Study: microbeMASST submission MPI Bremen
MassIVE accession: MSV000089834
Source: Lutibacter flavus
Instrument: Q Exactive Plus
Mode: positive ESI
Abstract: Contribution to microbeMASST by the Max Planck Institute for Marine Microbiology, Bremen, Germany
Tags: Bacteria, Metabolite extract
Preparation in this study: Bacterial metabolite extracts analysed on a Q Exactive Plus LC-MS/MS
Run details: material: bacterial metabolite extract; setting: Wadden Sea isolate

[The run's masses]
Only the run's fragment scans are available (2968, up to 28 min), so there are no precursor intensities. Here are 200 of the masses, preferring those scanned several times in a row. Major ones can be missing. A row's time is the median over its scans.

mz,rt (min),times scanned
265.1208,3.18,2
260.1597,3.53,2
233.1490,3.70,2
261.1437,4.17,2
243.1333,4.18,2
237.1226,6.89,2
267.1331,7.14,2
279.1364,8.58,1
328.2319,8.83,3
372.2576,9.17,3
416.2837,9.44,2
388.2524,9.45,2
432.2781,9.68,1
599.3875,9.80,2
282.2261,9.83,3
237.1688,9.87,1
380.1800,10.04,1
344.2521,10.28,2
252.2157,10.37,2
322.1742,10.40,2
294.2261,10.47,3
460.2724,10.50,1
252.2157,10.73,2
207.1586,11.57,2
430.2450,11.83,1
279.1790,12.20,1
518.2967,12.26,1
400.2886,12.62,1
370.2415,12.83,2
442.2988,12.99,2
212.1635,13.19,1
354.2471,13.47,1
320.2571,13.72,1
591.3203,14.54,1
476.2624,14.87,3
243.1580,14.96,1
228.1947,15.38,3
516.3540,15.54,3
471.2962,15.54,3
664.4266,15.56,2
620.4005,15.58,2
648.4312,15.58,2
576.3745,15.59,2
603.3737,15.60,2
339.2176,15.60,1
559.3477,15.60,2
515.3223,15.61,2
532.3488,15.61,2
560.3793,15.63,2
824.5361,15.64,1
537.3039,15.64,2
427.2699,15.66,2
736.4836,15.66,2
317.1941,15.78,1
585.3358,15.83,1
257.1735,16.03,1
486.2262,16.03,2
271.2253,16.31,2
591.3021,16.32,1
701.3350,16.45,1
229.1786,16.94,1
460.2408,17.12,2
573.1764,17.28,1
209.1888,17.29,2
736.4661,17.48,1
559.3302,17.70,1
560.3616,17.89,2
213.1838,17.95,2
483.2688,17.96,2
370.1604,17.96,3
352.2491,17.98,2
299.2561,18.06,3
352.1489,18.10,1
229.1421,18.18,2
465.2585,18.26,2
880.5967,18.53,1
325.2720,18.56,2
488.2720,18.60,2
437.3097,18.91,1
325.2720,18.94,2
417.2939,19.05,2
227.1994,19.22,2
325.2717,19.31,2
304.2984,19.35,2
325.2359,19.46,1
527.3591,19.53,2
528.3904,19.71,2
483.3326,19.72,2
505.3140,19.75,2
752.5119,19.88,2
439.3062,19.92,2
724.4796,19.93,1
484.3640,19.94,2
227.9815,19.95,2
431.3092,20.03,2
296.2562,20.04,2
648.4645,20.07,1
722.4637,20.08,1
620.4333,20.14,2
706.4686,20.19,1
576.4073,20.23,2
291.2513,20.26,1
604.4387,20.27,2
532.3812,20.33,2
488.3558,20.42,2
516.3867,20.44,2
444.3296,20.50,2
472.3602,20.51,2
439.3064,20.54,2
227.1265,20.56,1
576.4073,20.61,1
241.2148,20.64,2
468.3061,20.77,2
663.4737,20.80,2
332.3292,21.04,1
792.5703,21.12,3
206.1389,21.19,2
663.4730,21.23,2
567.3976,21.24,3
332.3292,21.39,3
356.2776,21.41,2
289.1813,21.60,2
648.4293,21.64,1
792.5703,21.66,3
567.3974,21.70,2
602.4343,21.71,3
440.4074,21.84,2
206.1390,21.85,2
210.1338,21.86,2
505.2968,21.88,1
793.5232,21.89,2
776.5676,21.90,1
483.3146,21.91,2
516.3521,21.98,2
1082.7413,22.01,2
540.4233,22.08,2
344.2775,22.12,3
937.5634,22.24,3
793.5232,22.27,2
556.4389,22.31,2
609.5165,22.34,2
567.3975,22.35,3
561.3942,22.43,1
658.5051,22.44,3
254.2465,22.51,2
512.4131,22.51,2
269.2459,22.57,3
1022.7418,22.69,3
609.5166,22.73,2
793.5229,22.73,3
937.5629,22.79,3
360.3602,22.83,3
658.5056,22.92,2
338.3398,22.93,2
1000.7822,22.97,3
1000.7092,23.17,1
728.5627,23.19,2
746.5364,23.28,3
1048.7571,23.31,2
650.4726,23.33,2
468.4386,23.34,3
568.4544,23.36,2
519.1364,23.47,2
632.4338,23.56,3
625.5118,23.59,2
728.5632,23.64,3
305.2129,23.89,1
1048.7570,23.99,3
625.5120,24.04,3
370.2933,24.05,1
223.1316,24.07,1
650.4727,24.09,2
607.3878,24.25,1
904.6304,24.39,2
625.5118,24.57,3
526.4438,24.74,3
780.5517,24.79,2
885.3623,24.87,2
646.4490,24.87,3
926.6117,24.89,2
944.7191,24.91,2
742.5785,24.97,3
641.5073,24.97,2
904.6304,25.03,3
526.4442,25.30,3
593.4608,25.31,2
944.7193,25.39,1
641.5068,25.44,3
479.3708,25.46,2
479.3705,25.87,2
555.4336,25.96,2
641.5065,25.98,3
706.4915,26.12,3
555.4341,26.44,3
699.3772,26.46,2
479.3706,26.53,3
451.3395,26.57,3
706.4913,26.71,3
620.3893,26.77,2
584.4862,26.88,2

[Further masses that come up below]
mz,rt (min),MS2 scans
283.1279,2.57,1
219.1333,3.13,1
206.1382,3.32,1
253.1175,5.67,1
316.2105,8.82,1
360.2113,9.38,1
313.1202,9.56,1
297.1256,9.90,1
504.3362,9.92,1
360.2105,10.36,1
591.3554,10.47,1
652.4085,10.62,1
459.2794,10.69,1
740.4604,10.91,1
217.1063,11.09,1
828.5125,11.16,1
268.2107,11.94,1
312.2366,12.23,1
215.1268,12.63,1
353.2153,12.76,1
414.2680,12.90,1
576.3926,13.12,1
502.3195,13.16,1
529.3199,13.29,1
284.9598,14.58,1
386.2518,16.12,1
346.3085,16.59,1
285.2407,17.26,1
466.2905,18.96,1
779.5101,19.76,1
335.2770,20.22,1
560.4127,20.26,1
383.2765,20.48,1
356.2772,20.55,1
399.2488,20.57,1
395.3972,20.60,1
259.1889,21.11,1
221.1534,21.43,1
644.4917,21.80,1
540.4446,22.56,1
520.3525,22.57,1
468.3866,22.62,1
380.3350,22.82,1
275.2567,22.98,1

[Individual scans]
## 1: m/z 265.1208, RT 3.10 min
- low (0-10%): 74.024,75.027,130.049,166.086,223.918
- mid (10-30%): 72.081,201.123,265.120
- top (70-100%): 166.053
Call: [M+H]+ of C10H20N2O4S; a weak lead is CC(C)C(N)C(=O)NC(CC[S+](C)[O-])C(=O)O or something close to it. Class: Carboxylic acids and derivatives.
Peaks:
72.081 C4H10N+
74.024 C2H4NO2+
75.027 C3H7S+
130.049 C5H8NO3+
166.053 C5H12NO3S+
166.086 C9H12NO2+
201.123 C9H17N2O3+
265.120 C10H21N2O4S+ precursor

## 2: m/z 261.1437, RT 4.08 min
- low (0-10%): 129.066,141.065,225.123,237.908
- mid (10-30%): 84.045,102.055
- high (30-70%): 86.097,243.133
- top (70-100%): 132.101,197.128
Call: [M+H]+ of C11H20N2O5; a weak lead is Glu-Leu, CC(C)CC(NC(=O)C(N)CCC(=O)O)C(=O)O or something close to it. Class: Carboxylic acids and derivatives.
Peaks:
84.045 C4H6NO+
86.097 C5H12N+
102.055 C4H8NO2+
129.066 C5H9N2O2+
132.101 C6H14NO2+
197.128 C10H17N2O2+
225.123 C11H17N2O3+
243.133 C11H19N2O4+
Possible structures for C11H20N2O5 [M+H]+ (probability):
Glu-Leu, CC(C)CC(NC(=O)C(N)CCC(=O)O)C(=O)O 46%
glutamylisoleucine, CCC(C)C(NC(=O)C(N)CCC(=O)O)C(=O)O 4%
other 50%

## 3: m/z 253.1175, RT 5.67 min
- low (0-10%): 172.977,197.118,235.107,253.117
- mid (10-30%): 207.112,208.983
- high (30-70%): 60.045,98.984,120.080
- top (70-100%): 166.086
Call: Ser-phe, NC(CO)C(=O)NC(Cc1ccccc1)C(=O)O or a close isomer (C12H16N2O4, [M+H]+). Class: Carboxylic acids and derivatives.
Peaks:
60.045 C2H6NO+
120.080 C8H10N+
166.086 C9H12NO2+
207.112 C11H15N2O2+
253.117 C12H17N2O4+ precursor

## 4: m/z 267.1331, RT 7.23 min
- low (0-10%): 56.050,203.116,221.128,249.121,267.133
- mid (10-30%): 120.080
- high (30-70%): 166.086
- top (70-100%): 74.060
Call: H-Thr-Phe-OH, C13H18N2O4, [M+H]+, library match (level 2). SMILES C(C)(O)C(N)C(=O)NC(Cc1ccccc1)C(=O)O Isomers are not excluded. Compound class: Organic acids and derivatives > Carboxylic acids and derivatives.
Peaks:
56.050 C3H6N+
74.060 C3H8NO+
120.080 C8H10N+ phenylalanine immonium
166.086 C9H12NO2+
221.128 C12H17N2O2+
267.133 C13H19N2O4+ precursor

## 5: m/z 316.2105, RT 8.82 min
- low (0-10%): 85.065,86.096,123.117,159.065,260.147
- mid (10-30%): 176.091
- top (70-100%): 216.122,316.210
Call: [M+H]+ of C16H29NO5; best candidate, uncertain: COC(=O)CCC(=O)OCCN1C(C)(C)CC(O)CC1(C)C.
Peaks:
123.117 C9H15+
159.065 C7H11O4+
176.091 C7H14NO4+
216.122 C10H18NO4+
316.210 C16H30NO5+ precursor
Possible structures for C16H29NO5 [M+H]+ (probability):
COC(=O)CCC(=O)OCCN1C(C)(C)CC(O)CC1(C)C 65%
C=C(CC(=O)OC)OOCCN1C(C)(C)CC(O)CC1(C)C 6%
COC(=O)CCC(=O)OCCN1C(C)(C)CCC(O)C1(C)C 3%
other 26%

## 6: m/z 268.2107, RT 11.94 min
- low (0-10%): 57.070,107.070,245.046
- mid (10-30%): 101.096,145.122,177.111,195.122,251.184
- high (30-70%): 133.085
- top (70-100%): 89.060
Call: C12H26O5, seen as [M+NH4]+; assigned to Tetraethyleneglycol monobutyl ether, CCCCOCCOCCOCCOCCO. Class: Organooxygen compounds.
Peaks:
57.070 C4H9+
89.060 C4H9O2+
101.096 C6H13O+
107.070 C4H11O3+
133.085 C6H13O3+
145.122 C8H17O2+
195.122 C8H19O5+
251.184 C12H27O5+
Possible structures for C12H26O5 [M+NH4]+ (probability):
Tetraethyleneglycol monobutyl ether, CCCCOCCOCCOCCOCCO 91%
other 9%

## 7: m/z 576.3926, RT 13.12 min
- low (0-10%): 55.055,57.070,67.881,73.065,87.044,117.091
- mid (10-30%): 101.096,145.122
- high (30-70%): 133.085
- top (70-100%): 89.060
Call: [M+NH4]+ of C26H54O12; best candidate, uncertain: CCCCOCCOCCOCCOCCOCCOCCOCCOCCOCCOCCOCCO. Class: Organooxygen compounds.
Peaks:
57.070 C4H9+
73.065 C4H9O+
89.060 C4H9O2+
101.096 C6H13O+
117.091 C6H13O2+
133.085 C6H13O3+
145.122 C8H17O2+
Possible structures for C26H54O12 [M+NH4]+ (probability):
CCCCOCCOCCOCCOCCOCCOCCOCCOCCOCCOCCOCCO 67%
other 33%

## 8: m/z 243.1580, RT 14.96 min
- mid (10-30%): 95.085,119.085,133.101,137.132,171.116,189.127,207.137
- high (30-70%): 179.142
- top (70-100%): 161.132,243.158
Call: Tentatively the lipid FA 13:2;O2 (C13H22O4, [M+H]+).
Peaks:
95.085 C7H11+
119.085 C9H11+
133.101 C10H13+
137.132 C10H17+
161.132 C12H17+
171.116 C13H15+
179.142 C12H19O+
189.127 C13H17O+
207.137 C13H19O2+
243.158 C13H23O4+ precursor

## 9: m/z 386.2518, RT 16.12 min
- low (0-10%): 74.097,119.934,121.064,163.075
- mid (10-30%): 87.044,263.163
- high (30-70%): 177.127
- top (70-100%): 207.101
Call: Likely Cc1cc(CCC(=O)OCCOCCOCCO)cc(C(C)(C)C)c1O (C20H32O6, [M+NH4]+). Class: Benzene and substituted derivatives.
Peaks:
87.044 C4H7O2+
121.064 C8H9O+
163.075 C10H11O2+
177.127 C12H17O+
207.101 C12H15O3+
Possible structures for C20H32O6 [M+NH4]+ (probability):
Cc1cc(CCC(=O)OCCOCCOCCO)cc(C(C)(C)C)c1O 79%
other 21%

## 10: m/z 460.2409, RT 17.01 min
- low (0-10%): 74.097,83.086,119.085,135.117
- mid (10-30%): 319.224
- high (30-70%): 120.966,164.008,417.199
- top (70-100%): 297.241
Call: Lipid LPE 15:1 (C20H40NO7P, [M+Na]+); chains and positions are not fixed.
Peaks:
164.008 C2H8NNaO4P+
297.241 C18H33O3+
319.224 C18H32NaO3+
417.199 C18H35NaO7P+

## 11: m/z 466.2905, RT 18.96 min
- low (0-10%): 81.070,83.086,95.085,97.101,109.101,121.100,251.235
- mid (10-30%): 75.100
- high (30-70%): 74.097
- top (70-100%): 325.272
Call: Fragments are those of a lysophosphatidylethanolamine. Mass fits LPE 17:1, C22H44NO7P, as [M+H]+. The chain is known only by its carbons and double bonds.
Peaks:
74.097 C4H12N+
81.070 C6H9+
95.085 C7H11+
325.272 C20H37O3+

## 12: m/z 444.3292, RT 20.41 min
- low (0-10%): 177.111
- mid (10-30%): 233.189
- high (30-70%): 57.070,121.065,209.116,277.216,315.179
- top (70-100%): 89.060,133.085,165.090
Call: Likely CC(C)(C)CC(C)(C)c1ccc(OCCOCCOCCOCCOCCO)cc1 (C24H42O6, [M+NH4]+). Class: Benzene and substituted derivatives.
Peaks:
57.070 C4H9+
121.065 C8H9O+
165.090 C10H13O2+
209.116 C12H17O3+
233.189 C16H25O+
315.179 C16H27O6+
Possible structures for C24H42O6 [M+NH4]+ (probability):
CC(C)(C)CC(C)(C)c1ccc(OCCOCCOCCOCCOCCO)cc1 76%
other 24%

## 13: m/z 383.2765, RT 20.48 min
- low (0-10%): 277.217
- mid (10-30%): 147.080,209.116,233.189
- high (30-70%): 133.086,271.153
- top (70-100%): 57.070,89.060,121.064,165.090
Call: Likely Triton X-45(n=4), CC(C)(C)CC(C)(C)c1ccc(OCCOCCOCCOCCO)cc1 (C22H38O5, [M+H]+). Class: Benzene and substituted derivatives.
Peaks:
57.070 C4H9+
121.064 C8H9O+
147.080 C10H11O+
165.090 C10H13O2+
209.116 C12H17O3+
233.189 C16H25O+
271.153 C14H23O5+
277.217 C18H29O2+
Possible structures for C22H38O5 [M+H]+ (probability):
Triton X-45(n=4), CC(C)(C)CC(C)(C)c1ccc(OCCOCCOCCOCCO)cc1 77%
other 23%

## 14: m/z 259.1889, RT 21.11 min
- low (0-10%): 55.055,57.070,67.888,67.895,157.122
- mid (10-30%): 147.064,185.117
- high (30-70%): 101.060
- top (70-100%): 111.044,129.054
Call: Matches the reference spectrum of dibutyladipate. Formula C14H26O4, ion [M+H]+, structure C(CCCC(=O)OCCCC)C(=O)OCCCC. Class: Lipids and lipid-like molecules / Fatty Acyls.
Peaks:
55.055 C4H7+
57.070 C4H9+
101.060 C5H9O2+
111.044 C6H7O2+
129.054 C6H9O3+
147.064 C6H11O4+
157.122 C9H17O2+
185.117 C10H17O3+

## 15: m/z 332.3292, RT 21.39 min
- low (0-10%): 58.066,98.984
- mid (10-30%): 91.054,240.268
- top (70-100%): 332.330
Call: Benzyl-dimethyl-tetradecylammonium, CCCCCCCCCCCCCC[N+](C)(C)Cc1ccccc1 or a close isomer (C23H42N, [M]+). Class: Benzene and substituted derivatives.
Peaks:
58.066 C3H8N+
91.054 C7H7+
240.268 C16H34N+
332.330 C23H42N+ precursor

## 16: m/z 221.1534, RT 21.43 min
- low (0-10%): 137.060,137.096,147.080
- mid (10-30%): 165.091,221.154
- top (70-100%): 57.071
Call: [M+H]+ of C14H20O2; best candidate, uncertain: 2,6-Di-tert-butyl-1,4-benzoquinone, CC(C)(C)C1=CC(=O)C=C(C(C)(C)C)C1=O.
Peaks:
57.071 C4H9+
137.096 C9H13O+
147.080 C10H11O+
165.091 C10H13O2+
221.154 C14H21O2+ precursor
Possible structures for C14H20O2 [M+H]+ (probability):
2,6-Di-tert-butyl-1,4-benzoquinone, CC(C)(C)C1=CC(=O)C=C(C(C)(C)C)C1=O 61%
CC(C)(C)C1=CC(=O)C(C(C)(C)C)=CC1=O 13%
3,5-Di-tert-butyl-o-benzoquinone, CC(C)(C)C1=CC(=O)C(=O)C(C(C)(C)C)=C1 5%
other 21%

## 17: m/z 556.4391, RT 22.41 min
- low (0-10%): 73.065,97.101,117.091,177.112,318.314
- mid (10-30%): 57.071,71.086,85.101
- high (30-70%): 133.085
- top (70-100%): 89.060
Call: Likely Octaethylene glycol monododecyl ether, CCCCCCCCCCCCOCCOCCOCCOCCOCCOCCOCCOCCO or a close isomer (C28H58O9, [M+NH4]+). Class: Organooxygen compounds.
Peaks:
57.071 C4H9+
71.086 C5H11+
73.065 C4H9O+
85.101 C6H13+
89.060 C4H9O2+
133.085 C6H13O3+
177.112 C8H17O4+

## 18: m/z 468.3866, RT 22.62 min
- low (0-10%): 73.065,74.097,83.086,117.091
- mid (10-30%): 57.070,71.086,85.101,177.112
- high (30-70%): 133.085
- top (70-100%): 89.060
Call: [M+NH4]+ of C24H50O7; a weak lead is Hexaethylene glycol monododecyl ether, CCCCCCCCCCCCOCCOCCOCCOCCOCCOCCO or something close to it. Class: Organooxygen compounds.
Peaks:
57.070 C4H9+
71.086 C5H11+
73.065 C4H9O+
85.101 C6H13+

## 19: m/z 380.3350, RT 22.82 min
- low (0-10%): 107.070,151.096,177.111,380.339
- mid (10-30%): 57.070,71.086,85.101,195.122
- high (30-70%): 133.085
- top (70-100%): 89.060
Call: Likely 3,6,9,12-Tetraoxatetracosan-1-ol, CCCCCCCCCCCCOCCOCCOCCOCCO or a close isomer (C20H42O5, [M+NH4]+). Class: Organooxygen compounds.
Peaks:
57.070 C4H9+
71.086 C5H11+
85.101 C6H13+
195.122 C8H19O5+
380.339 C20H46NO5+ precursor

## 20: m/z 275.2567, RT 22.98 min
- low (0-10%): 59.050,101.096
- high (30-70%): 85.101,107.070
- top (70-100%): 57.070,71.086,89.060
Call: Likely 2-(2-dodecoxyethoxy)ethanol, CCCCCCCCCCCCOCCOCCO or a close isomer (C16H34O3, [M+H]+). Class: Organooxygen compounds.
Peaks:
57.070 C4H9+
59.050 C3H7O+
71.086 C5H11+
85.101 C6H13+
107.070 C4H11O3+

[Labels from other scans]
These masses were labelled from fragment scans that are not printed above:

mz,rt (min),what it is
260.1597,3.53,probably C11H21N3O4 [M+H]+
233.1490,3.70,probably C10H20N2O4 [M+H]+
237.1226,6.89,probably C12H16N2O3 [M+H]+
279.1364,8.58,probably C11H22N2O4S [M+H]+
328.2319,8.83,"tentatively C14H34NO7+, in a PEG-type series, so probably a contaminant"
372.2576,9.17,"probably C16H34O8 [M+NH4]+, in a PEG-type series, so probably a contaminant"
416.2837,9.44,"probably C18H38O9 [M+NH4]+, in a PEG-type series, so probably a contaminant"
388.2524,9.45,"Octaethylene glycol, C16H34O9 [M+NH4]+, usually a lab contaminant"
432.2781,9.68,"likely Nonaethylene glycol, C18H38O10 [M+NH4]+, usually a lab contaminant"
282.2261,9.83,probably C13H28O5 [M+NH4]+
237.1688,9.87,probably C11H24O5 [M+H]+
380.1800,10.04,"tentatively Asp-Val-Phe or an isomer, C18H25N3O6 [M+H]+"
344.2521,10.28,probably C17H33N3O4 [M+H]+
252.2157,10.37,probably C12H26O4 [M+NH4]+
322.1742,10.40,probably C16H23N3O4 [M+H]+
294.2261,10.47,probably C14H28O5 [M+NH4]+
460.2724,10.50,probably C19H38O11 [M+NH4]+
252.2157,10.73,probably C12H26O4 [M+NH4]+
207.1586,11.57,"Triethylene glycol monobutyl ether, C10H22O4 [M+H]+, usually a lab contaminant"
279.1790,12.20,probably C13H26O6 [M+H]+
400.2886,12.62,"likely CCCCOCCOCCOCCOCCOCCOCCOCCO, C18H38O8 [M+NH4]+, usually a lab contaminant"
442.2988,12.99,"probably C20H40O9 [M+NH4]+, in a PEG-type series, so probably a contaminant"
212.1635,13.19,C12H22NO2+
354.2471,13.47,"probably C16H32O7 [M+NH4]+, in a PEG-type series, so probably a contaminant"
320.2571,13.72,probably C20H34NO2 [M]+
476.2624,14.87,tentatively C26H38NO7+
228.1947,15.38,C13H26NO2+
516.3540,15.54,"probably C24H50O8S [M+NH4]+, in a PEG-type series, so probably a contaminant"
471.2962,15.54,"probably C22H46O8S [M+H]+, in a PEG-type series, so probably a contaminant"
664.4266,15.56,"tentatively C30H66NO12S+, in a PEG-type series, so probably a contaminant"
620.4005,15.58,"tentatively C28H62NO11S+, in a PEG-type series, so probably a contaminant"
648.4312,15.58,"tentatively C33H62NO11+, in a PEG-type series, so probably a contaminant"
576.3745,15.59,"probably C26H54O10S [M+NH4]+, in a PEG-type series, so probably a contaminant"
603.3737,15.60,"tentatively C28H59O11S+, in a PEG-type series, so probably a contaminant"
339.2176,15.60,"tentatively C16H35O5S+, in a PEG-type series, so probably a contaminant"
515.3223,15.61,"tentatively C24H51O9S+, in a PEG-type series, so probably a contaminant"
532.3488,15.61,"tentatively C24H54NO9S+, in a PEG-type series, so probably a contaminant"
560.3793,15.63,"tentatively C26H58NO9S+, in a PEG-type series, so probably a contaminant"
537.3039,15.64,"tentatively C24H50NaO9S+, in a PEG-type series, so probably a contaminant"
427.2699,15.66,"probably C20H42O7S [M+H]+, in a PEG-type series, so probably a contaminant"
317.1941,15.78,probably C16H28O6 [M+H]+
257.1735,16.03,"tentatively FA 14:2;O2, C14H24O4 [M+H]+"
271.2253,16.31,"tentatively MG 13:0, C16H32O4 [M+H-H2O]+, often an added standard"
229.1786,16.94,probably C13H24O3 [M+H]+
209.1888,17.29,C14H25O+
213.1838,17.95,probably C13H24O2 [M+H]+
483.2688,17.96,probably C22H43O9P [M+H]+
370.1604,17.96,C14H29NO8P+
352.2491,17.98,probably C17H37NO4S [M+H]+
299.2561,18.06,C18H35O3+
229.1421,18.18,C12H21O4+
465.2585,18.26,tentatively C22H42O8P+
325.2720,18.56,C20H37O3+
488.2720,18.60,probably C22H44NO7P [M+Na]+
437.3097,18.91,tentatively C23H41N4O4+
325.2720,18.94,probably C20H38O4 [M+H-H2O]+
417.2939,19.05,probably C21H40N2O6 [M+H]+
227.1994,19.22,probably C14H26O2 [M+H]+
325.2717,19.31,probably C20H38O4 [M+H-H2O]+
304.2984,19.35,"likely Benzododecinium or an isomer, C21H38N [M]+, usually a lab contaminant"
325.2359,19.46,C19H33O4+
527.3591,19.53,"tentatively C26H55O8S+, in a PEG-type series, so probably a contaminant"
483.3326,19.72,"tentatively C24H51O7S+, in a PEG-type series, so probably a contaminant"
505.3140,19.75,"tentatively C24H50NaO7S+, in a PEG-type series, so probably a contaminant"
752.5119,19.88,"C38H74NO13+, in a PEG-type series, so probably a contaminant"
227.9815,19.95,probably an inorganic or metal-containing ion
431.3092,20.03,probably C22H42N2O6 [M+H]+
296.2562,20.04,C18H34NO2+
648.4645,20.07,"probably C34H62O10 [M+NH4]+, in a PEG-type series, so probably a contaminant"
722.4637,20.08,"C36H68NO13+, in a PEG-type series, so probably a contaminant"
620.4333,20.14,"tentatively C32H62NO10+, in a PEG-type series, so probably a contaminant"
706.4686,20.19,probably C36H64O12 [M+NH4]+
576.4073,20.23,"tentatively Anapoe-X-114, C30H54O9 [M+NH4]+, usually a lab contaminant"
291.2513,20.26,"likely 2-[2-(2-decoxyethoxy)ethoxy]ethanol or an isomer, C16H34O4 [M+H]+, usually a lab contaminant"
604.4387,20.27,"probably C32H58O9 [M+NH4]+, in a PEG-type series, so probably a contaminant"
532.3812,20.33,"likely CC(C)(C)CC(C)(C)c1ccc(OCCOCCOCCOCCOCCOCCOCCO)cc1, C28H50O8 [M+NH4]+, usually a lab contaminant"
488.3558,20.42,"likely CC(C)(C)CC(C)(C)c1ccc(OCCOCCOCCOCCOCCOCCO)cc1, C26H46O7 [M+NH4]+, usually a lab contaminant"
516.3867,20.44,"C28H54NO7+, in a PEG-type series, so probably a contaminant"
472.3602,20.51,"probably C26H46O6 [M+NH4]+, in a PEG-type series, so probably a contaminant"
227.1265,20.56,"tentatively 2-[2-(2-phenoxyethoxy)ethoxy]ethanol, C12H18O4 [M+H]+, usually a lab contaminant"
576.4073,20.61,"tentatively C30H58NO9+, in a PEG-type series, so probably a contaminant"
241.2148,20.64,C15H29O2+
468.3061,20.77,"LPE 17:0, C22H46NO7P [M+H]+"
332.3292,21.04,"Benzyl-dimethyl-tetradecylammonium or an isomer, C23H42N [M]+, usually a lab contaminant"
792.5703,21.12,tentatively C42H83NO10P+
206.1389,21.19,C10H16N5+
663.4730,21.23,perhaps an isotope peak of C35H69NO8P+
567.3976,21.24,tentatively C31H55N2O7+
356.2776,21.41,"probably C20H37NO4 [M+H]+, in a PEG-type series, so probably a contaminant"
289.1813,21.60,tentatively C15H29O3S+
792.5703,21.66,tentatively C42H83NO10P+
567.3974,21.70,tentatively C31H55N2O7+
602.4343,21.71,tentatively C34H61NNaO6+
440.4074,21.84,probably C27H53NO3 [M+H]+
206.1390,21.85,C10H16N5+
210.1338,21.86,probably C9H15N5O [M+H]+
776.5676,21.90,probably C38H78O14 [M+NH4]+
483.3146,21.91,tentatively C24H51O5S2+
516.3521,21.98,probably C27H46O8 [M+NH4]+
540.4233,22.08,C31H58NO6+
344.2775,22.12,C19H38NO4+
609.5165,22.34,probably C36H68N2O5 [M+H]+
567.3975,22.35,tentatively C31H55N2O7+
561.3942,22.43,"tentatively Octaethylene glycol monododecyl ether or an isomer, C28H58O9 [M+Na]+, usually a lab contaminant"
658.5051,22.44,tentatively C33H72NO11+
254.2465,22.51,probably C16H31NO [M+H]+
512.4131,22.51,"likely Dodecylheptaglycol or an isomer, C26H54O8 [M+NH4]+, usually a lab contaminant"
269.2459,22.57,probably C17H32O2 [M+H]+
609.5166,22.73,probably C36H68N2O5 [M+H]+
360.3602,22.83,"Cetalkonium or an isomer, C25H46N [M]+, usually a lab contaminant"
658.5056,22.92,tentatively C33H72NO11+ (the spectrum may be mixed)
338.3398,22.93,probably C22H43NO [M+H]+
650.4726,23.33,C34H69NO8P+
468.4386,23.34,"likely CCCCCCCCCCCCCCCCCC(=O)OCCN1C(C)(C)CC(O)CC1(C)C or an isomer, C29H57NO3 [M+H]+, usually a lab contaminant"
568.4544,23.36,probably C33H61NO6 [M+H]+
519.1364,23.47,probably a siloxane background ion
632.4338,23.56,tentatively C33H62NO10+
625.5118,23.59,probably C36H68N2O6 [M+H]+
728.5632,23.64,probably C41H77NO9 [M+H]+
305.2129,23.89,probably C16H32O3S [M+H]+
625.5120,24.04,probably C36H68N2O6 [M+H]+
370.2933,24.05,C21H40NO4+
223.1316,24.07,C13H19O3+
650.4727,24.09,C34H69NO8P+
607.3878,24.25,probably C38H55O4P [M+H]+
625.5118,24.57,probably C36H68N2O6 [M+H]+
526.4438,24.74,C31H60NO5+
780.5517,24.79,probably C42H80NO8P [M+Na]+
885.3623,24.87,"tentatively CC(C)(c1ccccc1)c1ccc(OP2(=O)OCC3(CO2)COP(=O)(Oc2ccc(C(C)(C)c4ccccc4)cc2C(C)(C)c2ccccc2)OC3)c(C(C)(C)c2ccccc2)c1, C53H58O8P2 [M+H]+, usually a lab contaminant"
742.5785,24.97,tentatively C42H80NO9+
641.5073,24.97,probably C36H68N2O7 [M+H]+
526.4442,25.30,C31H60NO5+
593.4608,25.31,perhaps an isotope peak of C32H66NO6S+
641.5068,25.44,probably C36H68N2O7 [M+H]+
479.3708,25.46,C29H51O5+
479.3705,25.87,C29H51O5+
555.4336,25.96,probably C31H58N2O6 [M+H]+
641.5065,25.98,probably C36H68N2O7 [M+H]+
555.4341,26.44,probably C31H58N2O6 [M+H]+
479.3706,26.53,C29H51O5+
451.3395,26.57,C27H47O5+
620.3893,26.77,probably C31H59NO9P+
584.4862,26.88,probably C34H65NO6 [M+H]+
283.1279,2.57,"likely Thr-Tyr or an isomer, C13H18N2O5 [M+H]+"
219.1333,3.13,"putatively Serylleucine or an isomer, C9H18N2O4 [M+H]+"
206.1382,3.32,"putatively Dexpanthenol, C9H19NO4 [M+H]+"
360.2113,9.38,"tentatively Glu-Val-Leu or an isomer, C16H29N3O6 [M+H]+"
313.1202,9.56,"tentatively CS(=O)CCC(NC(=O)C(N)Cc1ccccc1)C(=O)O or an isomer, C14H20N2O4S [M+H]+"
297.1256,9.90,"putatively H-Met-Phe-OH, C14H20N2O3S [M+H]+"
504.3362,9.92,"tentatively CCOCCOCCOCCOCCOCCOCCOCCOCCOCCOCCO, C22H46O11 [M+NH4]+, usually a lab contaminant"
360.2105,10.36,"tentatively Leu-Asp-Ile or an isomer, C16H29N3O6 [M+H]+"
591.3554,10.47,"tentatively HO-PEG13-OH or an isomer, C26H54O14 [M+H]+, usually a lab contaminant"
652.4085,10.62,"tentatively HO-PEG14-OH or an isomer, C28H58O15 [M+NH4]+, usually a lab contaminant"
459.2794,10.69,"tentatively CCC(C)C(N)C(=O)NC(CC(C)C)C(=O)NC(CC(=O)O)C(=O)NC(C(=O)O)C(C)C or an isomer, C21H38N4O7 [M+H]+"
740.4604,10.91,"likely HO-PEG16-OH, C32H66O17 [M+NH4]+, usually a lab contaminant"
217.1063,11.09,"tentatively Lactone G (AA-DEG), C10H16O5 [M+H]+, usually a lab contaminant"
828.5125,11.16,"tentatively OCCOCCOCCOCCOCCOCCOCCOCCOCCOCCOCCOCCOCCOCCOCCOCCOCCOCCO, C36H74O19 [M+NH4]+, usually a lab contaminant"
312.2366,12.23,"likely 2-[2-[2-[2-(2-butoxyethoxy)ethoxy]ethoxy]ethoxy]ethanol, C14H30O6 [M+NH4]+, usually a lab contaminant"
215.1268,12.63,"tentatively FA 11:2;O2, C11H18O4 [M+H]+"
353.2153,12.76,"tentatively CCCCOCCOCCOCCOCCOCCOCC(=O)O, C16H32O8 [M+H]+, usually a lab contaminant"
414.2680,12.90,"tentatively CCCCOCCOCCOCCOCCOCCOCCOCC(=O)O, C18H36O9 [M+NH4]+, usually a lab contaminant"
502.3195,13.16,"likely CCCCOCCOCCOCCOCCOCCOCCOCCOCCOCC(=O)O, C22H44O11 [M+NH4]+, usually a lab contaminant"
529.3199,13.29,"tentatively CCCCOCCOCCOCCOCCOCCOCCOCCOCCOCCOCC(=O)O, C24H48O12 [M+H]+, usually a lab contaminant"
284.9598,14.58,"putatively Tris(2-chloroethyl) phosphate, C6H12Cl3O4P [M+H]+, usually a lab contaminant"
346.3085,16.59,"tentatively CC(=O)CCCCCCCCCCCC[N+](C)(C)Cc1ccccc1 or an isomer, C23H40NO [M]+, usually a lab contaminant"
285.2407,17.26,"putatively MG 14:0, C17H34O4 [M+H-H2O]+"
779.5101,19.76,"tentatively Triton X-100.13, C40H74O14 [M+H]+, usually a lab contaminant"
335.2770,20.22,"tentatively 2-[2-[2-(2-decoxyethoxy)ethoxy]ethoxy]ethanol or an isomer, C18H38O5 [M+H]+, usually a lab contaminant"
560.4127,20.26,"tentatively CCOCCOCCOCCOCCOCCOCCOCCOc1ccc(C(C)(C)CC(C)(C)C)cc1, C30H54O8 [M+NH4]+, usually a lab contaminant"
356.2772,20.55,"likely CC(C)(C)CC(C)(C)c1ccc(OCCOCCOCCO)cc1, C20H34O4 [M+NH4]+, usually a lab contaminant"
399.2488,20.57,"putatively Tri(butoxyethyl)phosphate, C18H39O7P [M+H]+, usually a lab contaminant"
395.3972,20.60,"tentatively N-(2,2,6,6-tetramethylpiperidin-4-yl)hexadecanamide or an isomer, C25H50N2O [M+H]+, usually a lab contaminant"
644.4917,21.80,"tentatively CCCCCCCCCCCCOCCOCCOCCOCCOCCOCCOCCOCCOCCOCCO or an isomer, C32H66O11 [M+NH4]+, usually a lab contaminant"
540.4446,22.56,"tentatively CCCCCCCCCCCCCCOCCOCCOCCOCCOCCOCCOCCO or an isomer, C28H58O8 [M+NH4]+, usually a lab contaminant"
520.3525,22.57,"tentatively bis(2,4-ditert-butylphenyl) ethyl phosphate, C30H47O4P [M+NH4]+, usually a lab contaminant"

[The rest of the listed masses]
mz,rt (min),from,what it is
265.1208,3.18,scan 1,"tentatively CC(C)C(N)C(=O)NC(CC[S+](C)[O-])C(=O)O or an isomer, C10H20N2O4S [M+H]+"
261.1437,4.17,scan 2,"tentatively Glu-Leu or an isomer, C11H20N2O5 [M+H]+"
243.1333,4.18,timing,probably [M+H-H2O]+ of the molecule that gives 261.1437 (tentatively Glu-Leu or an isomer)
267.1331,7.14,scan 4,"putatively H-Thr-Phe-OH, C13H18N2O4 [M+H]+"
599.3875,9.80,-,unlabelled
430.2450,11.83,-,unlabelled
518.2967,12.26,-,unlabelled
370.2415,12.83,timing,"probably [M+NH4]+ of the molecule that gives 353.2153 (tentatively CCCCOCCOCCOCCOCCOCCOCC(=O)O), usually a lab contaminant"
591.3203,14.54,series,"likely an ethoxylated polymer, one of a series with steps of C2H4O"
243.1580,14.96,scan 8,"tentatively FA 13:2;O2, C13H22O4 [M+H]+"
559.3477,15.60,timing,"probably [M+H]+ of the molecule that gives 576.3745 (C26H54O10S), in a PEG-type series, so probably a contaminant"
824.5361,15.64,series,"likely an ethoxylated polymer, one of a series with steps of C2H4O"
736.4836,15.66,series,"likely an ethoxylated polymer, one of a series with steps of C2H4O"
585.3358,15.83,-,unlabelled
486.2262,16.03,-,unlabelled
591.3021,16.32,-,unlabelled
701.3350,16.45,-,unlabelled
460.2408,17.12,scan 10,"LPE 15:1, C20H40NO7P [M+Na]+"
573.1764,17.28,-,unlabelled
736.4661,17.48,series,"likely an ethoxylated polymer, one of a series with steps of C2H4O"
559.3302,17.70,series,"likely an ethoxylated polymer, one of a series with steps of C2H4O"
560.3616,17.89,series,"likely an ethoxylated polymer, one of a series with steps of C2H4O"
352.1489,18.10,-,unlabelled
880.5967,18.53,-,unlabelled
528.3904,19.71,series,"likely an ethoxylated polymer, one of a series with steps of C2H4O"
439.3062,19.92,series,"likely an ethoxylated polymer, one of a series with steps of C2H4O"
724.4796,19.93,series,"likely an ethoxylated polymer, one of a series with steps of C2H4O"
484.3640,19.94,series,"likely an ethoxylated polymer, one of a series with steps of C2H4O"
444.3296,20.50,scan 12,"likely CC(C)(C)CC(C)(C)c1ccc(OCCOCCOCCOCCOCCO)cc1, C24H42O6 [M+NH4]+, usually a lab contaminant"
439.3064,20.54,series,"likely an ethoxylated polymer, one of a series with steps of C2H4O"
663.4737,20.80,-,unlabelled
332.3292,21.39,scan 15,"Benzyl-dimethyl-tetradecylammonium or an isomer, C23H42N [M]+, usually a lab contaminant"
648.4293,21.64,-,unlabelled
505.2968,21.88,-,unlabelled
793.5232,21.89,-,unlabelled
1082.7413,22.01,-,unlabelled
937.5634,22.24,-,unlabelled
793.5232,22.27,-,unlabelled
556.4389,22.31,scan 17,"likely Octaethylene glycol monododecyl ether or an isomer, C28H58O9 [M+NH4]+, usually a lab contaminant"
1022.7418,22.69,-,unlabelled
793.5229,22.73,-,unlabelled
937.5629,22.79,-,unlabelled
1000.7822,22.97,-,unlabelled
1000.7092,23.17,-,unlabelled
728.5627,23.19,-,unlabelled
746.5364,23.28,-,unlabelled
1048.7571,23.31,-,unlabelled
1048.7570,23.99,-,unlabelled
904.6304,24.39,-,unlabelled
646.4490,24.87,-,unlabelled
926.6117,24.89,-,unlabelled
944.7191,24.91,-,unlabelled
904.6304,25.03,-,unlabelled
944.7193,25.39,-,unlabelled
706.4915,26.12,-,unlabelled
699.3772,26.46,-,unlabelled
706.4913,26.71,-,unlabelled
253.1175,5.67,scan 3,"Ser-phe or an isomer, C12H16N2O4 [M+H]+"
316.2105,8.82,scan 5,"tentatively COC(=O)CCC(=O)OCCN1C(C)(C)CC(O)CC1(C)C, C16H29NO5 [M+H]+, usually a lab contaminant"
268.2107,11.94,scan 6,"Tetraethyleneglycol monobutyl ether, C12H26O5 [M+NH4]+, usually a lab contaminant"
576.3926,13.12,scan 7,"tentatively CCCCOCCOCCOCCOCCOCCOCCOCCOCCOCCOCCOCCO, C26H54O12 [M+NH4]+, usually a lab contaminant"
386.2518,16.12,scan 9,"likely Cc1cc(CCC(=O)OCCOCCOCCO)cc(C(C)(C)C)c1O, C20H32O6 [M+NH4]+, usually a lab contaminant"
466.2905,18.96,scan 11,"LPE 17:1, C22H44NO7P [M+H]+"
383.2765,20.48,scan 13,"likely Triton X-45(n=4), C22H38O5 [M+H]+, usually a lab contaminant"
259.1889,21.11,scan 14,"putatively dibutyladipate, C14H26O4 [M+H]+, usually a lab contaminant"
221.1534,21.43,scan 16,"tentatively 2,6-Di-tert-butyl-1,4-benzoquinone, C14H20O2 [M+H]+, usually a lab contaminant"
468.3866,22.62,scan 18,"tentatively Hexaethylene glycol monododecyl ether or an isomer, C24H50O7 [M+NH4]+, usually a lab contaminant"
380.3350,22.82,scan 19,"likely 3,6,9,12-Tetraoxatetracosan-1-ol or an isomer, C20H42O5 [M+NH4]+, usually a lab contaminant"
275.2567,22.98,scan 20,"likely 2-(2-dodecoxyethoxy)ethanol or an isomer, C16H34O3 [M+H]+, usually a lab contaminant"

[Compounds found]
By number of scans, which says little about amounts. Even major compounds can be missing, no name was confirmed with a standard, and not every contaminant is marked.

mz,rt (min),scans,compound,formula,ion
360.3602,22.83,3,"Cetalkonium or an isomer, usually a lab contaminant",C25H46N,[M]+
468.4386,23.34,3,"likely CCCCCCCCCCCCCCCCCC(=O)OCCN1C(C)(C)CC(O)CC1(C)C or an isomer, usually a lab contaminant",C29H57NO3,[M+H]+
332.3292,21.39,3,"Benzyl-dimethyl-tetradecylammonium or an isomer, usually a lab contaminant",C23H42N,[M]+
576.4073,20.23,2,"tentatively Anapoe-X-114, usually a lab contaminant",C30H54O9,[M+NH4]+
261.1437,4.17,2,tentatively Glu-Leu or an isomer,C11H20N2O5,[M+H]+
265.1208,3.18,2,tentatively CC(C)C(N)C(=O)NC(CC[S+](C)[O-])C(=O)O or an isomer,C10H20N2O4S,[M+H]+
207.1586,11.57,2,"Triethylene glycol monobutyl ether, usually a lab contaminant",C10H22O4,[M+H]+
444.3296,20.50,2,"likely CC(C)(C)CC(C)(C)c1ccc(OCCOCCOCCOCCOCCO)cc1, usually a lab contaminant",C24H42O6,[M+NH4]+
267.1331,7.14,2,putatively H-Thr-Phe-OH,C13H18N2O4,[M+H]+
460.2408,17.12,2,LPE 15:1,C20H40NO7P,[M+Na]+
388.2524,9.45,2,"Octaethylene glycol, usually a lab contaminant",C16H34O9,[M+NH4]+
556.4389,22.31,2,"likely Octaethylene glycol monododecyl ether or an isomer, usually a lab contaminant",C28H58O9,[M+NH4]+
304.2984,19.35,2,"likely Benzododecinium or an isomer, usually a lab contaminant",C21H38N,[M]+
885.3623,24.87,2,"tentatively CC(C)(c1ccccc1)c1ccc(OP2(=O)OCC3(CO2)COP(=O)(Oc2ccc(C(C)(C)c4ccccc4)cc2C(C)(C)c2ccccc2)OC3)c(C(C)(C)c2ccccc2)c1, usually a lab contaminant",C53H58O8P2,[M+H]+
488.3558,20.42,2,"likely CC(C)(C)CC(C)(C)c1ccc(OCCOCCOCCOCCOCCOCCO)cc1, usually a lab contaminant",C26H46O7,[M+NH4]+
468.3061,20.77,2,LPE 17:0,C22H46NO7P,[M+H]+
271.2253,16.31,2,"tentatively MG 13:0, often an added standard",C16H32O4,[M+H-H2O]+
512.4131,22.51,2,"likely Dodecylheptaglycol or an isomer, usually a lab contaminant",C26H54O8,[M+NH4]+
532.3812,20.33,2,"likely CC(C)(C)CC(C)(C)c1ccc(OCCOCCOCCOCCOCCOCCOCCO)cc1, usually a lab contaminant",C28H50O8,[M+NH4]+
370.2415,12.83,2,"tentatively CCCCOCCOCCOCCOCCOCCOCC(=O)O, usually a lab contaminant",C16H32O8,probably [M+NH4]+
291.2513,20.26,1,"likely 2-[2-(2-decoxyethoxy)ethoxy]ethanol or an isomer, usually a lab contaminant",C16H34O4,[M+H]+
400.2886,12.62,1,"likely CCCCOCCOCCOCCOCCOCCOCCOCCO, usually a lab contaminant",C18H38O8,[M+NH4]+
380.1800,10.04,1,tentatively Asp-Val-Phe or an isomer,C18H25N3O6,[M+H]+
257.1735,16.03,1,tentatively FA 14:2;O2,C14H24O4,[M+H]+
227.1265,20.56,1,"tentatively 2-[2-(2-phenoxyethoxy)ethoxy]ethanol, usually a lab contaminant",C12H18O4,[M+H]+
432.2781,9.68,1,"likely Nonaethylene glycol, usually a lab contaminant",C18H38O10,[M+NH4]+
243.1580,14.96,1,tentatively FA 13:2;O2,C13H22O4,[M+H]+
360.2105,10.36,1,tentatively Leu-Asp-Ile or an isomer,C16H29N3O6,[M+H]+
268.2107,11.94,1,"Tetraethyleneglycol monobutyl ether, usually a lab contaminant",C12H26O5,[M+NH4]+
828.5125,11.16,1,"tentatively OCCOCCOCCOCCOCCOCCOCCOCCOCCOCCOCCOCCOCCOCCOCCOCCOCCOCCO, usually a lab contaminant",C36H74O19,[M+NH4]+
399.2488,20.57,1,"putatively Tri(butoxyethyl)phosphate, usually a lab contaminant",C18H39O7P,[M+H]+
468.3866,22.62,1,"tentatively Hexaethylene glycol monododecyl ether or an isomer, usually a lab contaminant",C24H50O7,[M+NH4]+
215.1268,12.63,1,tentatively FA 11:2;O2,C11H18O4,[M+H]+
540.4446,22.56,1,"tentatively CCCCCCCCCCCCCCOCCOCCOCCOCCOCCOCCOCCO or an isomer, usually a lab contaminant",C28H58O8,[M+NH4]+
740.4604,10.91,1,"likely HO-PEG16-OH, usually a lab contaminant",C32H66O17,[M+NH4]+
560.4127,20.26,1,"tentatively CCOCCOCCOCCOCCOCCOCCOCCOc1ccc(C(C)(C)CC(C)(C)C)cc1, usually a lab contaminant",C30H54O8,[M+NH4]+
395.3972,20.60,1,"tentatively N-(2,2,6,6-tetramethylpiperidin-4-yl)hexadecanamide or an isomer, usually a lab contaminant",C25H50N2O,[M+H]+
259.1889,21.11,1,"putatively dibutyladipate, usually a lab contaminant",C14H26O4,[M+H]+
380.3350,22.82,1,"likely 3,6,9,12-Tetraoxatetracosan-1-ol or an isomer, usually a lab contaminant",C20H42O5,[M+NH4]+
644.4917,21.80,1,"tentatively CCCCCCCCCCCCOCCOCCOCCOCCOCCOCCOCCOCCOCCOCCO or an isomer, usually a lab contaminant",C32H66O11,[M+NH4]+
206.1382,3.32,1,putatively Dexpanthenol,C9H19NO4,[M+H]+
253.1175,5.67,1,Ser-phe or an isomer,C12H16N2O4,[M+H]+
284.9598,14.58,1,"putatively Tris(2-chloroethyl) phosphate, usually a lab contaminant",C6H12Cl3O4P,[M+H]+
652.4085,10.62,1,"tentatively HO-PEG14-OH or an isomer, usually a lab contaminant",C28H58O15,[M+NH4]+
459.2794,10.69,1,tentatively CCC(C)C(N)C(=O)NC(CC(C)C)C(=O)NC(CC(=O)O)C(=O)NC(C(=O)O)C(C)C or an isomer,C21H38N4O7,[M+H]+
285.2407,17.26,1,putatively MG 14:0,C17H34O4,[M+H-H2O]+
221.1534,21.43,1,"tentatively 2,6-Di-tert-butyl-1,4-benzoquinone, usually a lab contaminant",C14H20O2,[M+H]+
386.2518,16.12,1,"likely Cc1cc(CCC(=O)OCCOCCOCCO)cc(C(C)(C)C)c1O, usually a lab contaminant",C20H32O6,[M+NH4]+
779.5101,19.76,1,"tentatively Triton X-100.13, usually a lab contaminant",C40H74O14,[M+H]+
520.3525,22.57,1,"tentatively bis(2,4-ditert-butylphenyl) ethyl phosphate, usually a lab contaminant",C30H47O4P,[M+NH4]+
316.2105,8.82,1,"tentatively COC(=O)CCC(=O)OCCN1C(C)(C)CC(O)CC1(C)C, usually a lab contaminant",C16H29NO5,[M+H]+
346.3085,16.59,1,"tentatively CC(=O)CCCCCCCCCCCC[N+](C)(C)Cc1ccccc1 or an isomer, usually a lab contaminant",C23H40NO,[M]+
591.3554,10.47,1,"tentatively HO-PEG13-OH or an isomer, usually a lab contaminant",C26H54O14,[M+H]+
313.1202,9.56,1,tentatively CS(=O)CCC(NC(=O)C(N)Cc1ccccc1)C(=O)O or an isomer,C14H20N2O4S,[M+H]+
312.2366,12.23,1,"likely 2-[2-[2-[2-(2-butoxyethoxy)ethoxy]ethoxy]ethoxy]ethanol, usually a lab contaminant",C14H30O6,[M+NH4]+
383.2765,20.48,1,"likely Triton X-45(n=4), usually a lab contaminant",C22H38O5,[M+H]+
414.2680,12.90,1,"tentatively CCCCOCCOCCOCCOCCOCCOCCOCC(=O)O, usually a lab contaminant",C18H36O9,[M+NH4]+
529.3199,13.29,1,"tentatively CCCCOCCOCCOCCOCCOCCOCCOCCOCCOCCOCC(=O)O, usually a lab contaminant",C24H48O12,[M+H]+
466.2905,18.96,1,LPE 17:1,C22H44NO7P,[M+H]+
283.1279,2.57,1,likely Thr-Tyr or an isomer,C13H18N2O5,[M+H]+
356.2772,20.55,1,"likely CC(C)(C)CC(C)(C)c1ccc(OCCOCCOCCO)cc1, usually a lab contaminant",C20H34O4,[M+NH4]+
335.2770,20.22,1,"tentatively 2-[2-[2-(2-decoxyethoxy)ethoxy]ethoxy]ethanol or an isomer, usually a lab contaminant",C18H38O5,[M+H]+
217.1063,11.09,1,"tentatively Lactone G (AA-DEG), usually a lab contaminant",C10H16O5,[M+H]+
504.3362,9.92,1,"tentatively CCOCCOCCOCCOCCOCCOCCOCCOCCOCCOCCO, usually a lab contaminant",C22H46O11,[M+NH4]+
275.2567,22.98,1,"likely 2-(2-dodecoxyethoxy)ethanol or an isomer, usually a lab contaminant",C16H34O3,[M+H]+
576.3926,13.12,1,"tentatively CCCCOCCOCCOCCOCCOCCOCCOCCOCCOCCOCCOCCO, usually a lab contaminant",C26H54O12,[M+NH4]+
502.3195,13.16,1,"likely CCCCOCCOCCOCCOCCOCCOCCOCCOCCOCC(=O)O, usually a lab contaminant",C22H44O11,[M+NH4]+
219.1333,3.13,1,putatively Serylleucine or an isomer,C9H18N2O4,[M+H]+
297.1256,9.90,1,putatively H-Met-Phe-OH,C14H20N2O3S,[M+H]+
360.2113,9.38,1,tentatively Glu-Val-Leu or an isomer,C16H29N3O6,[M+H]+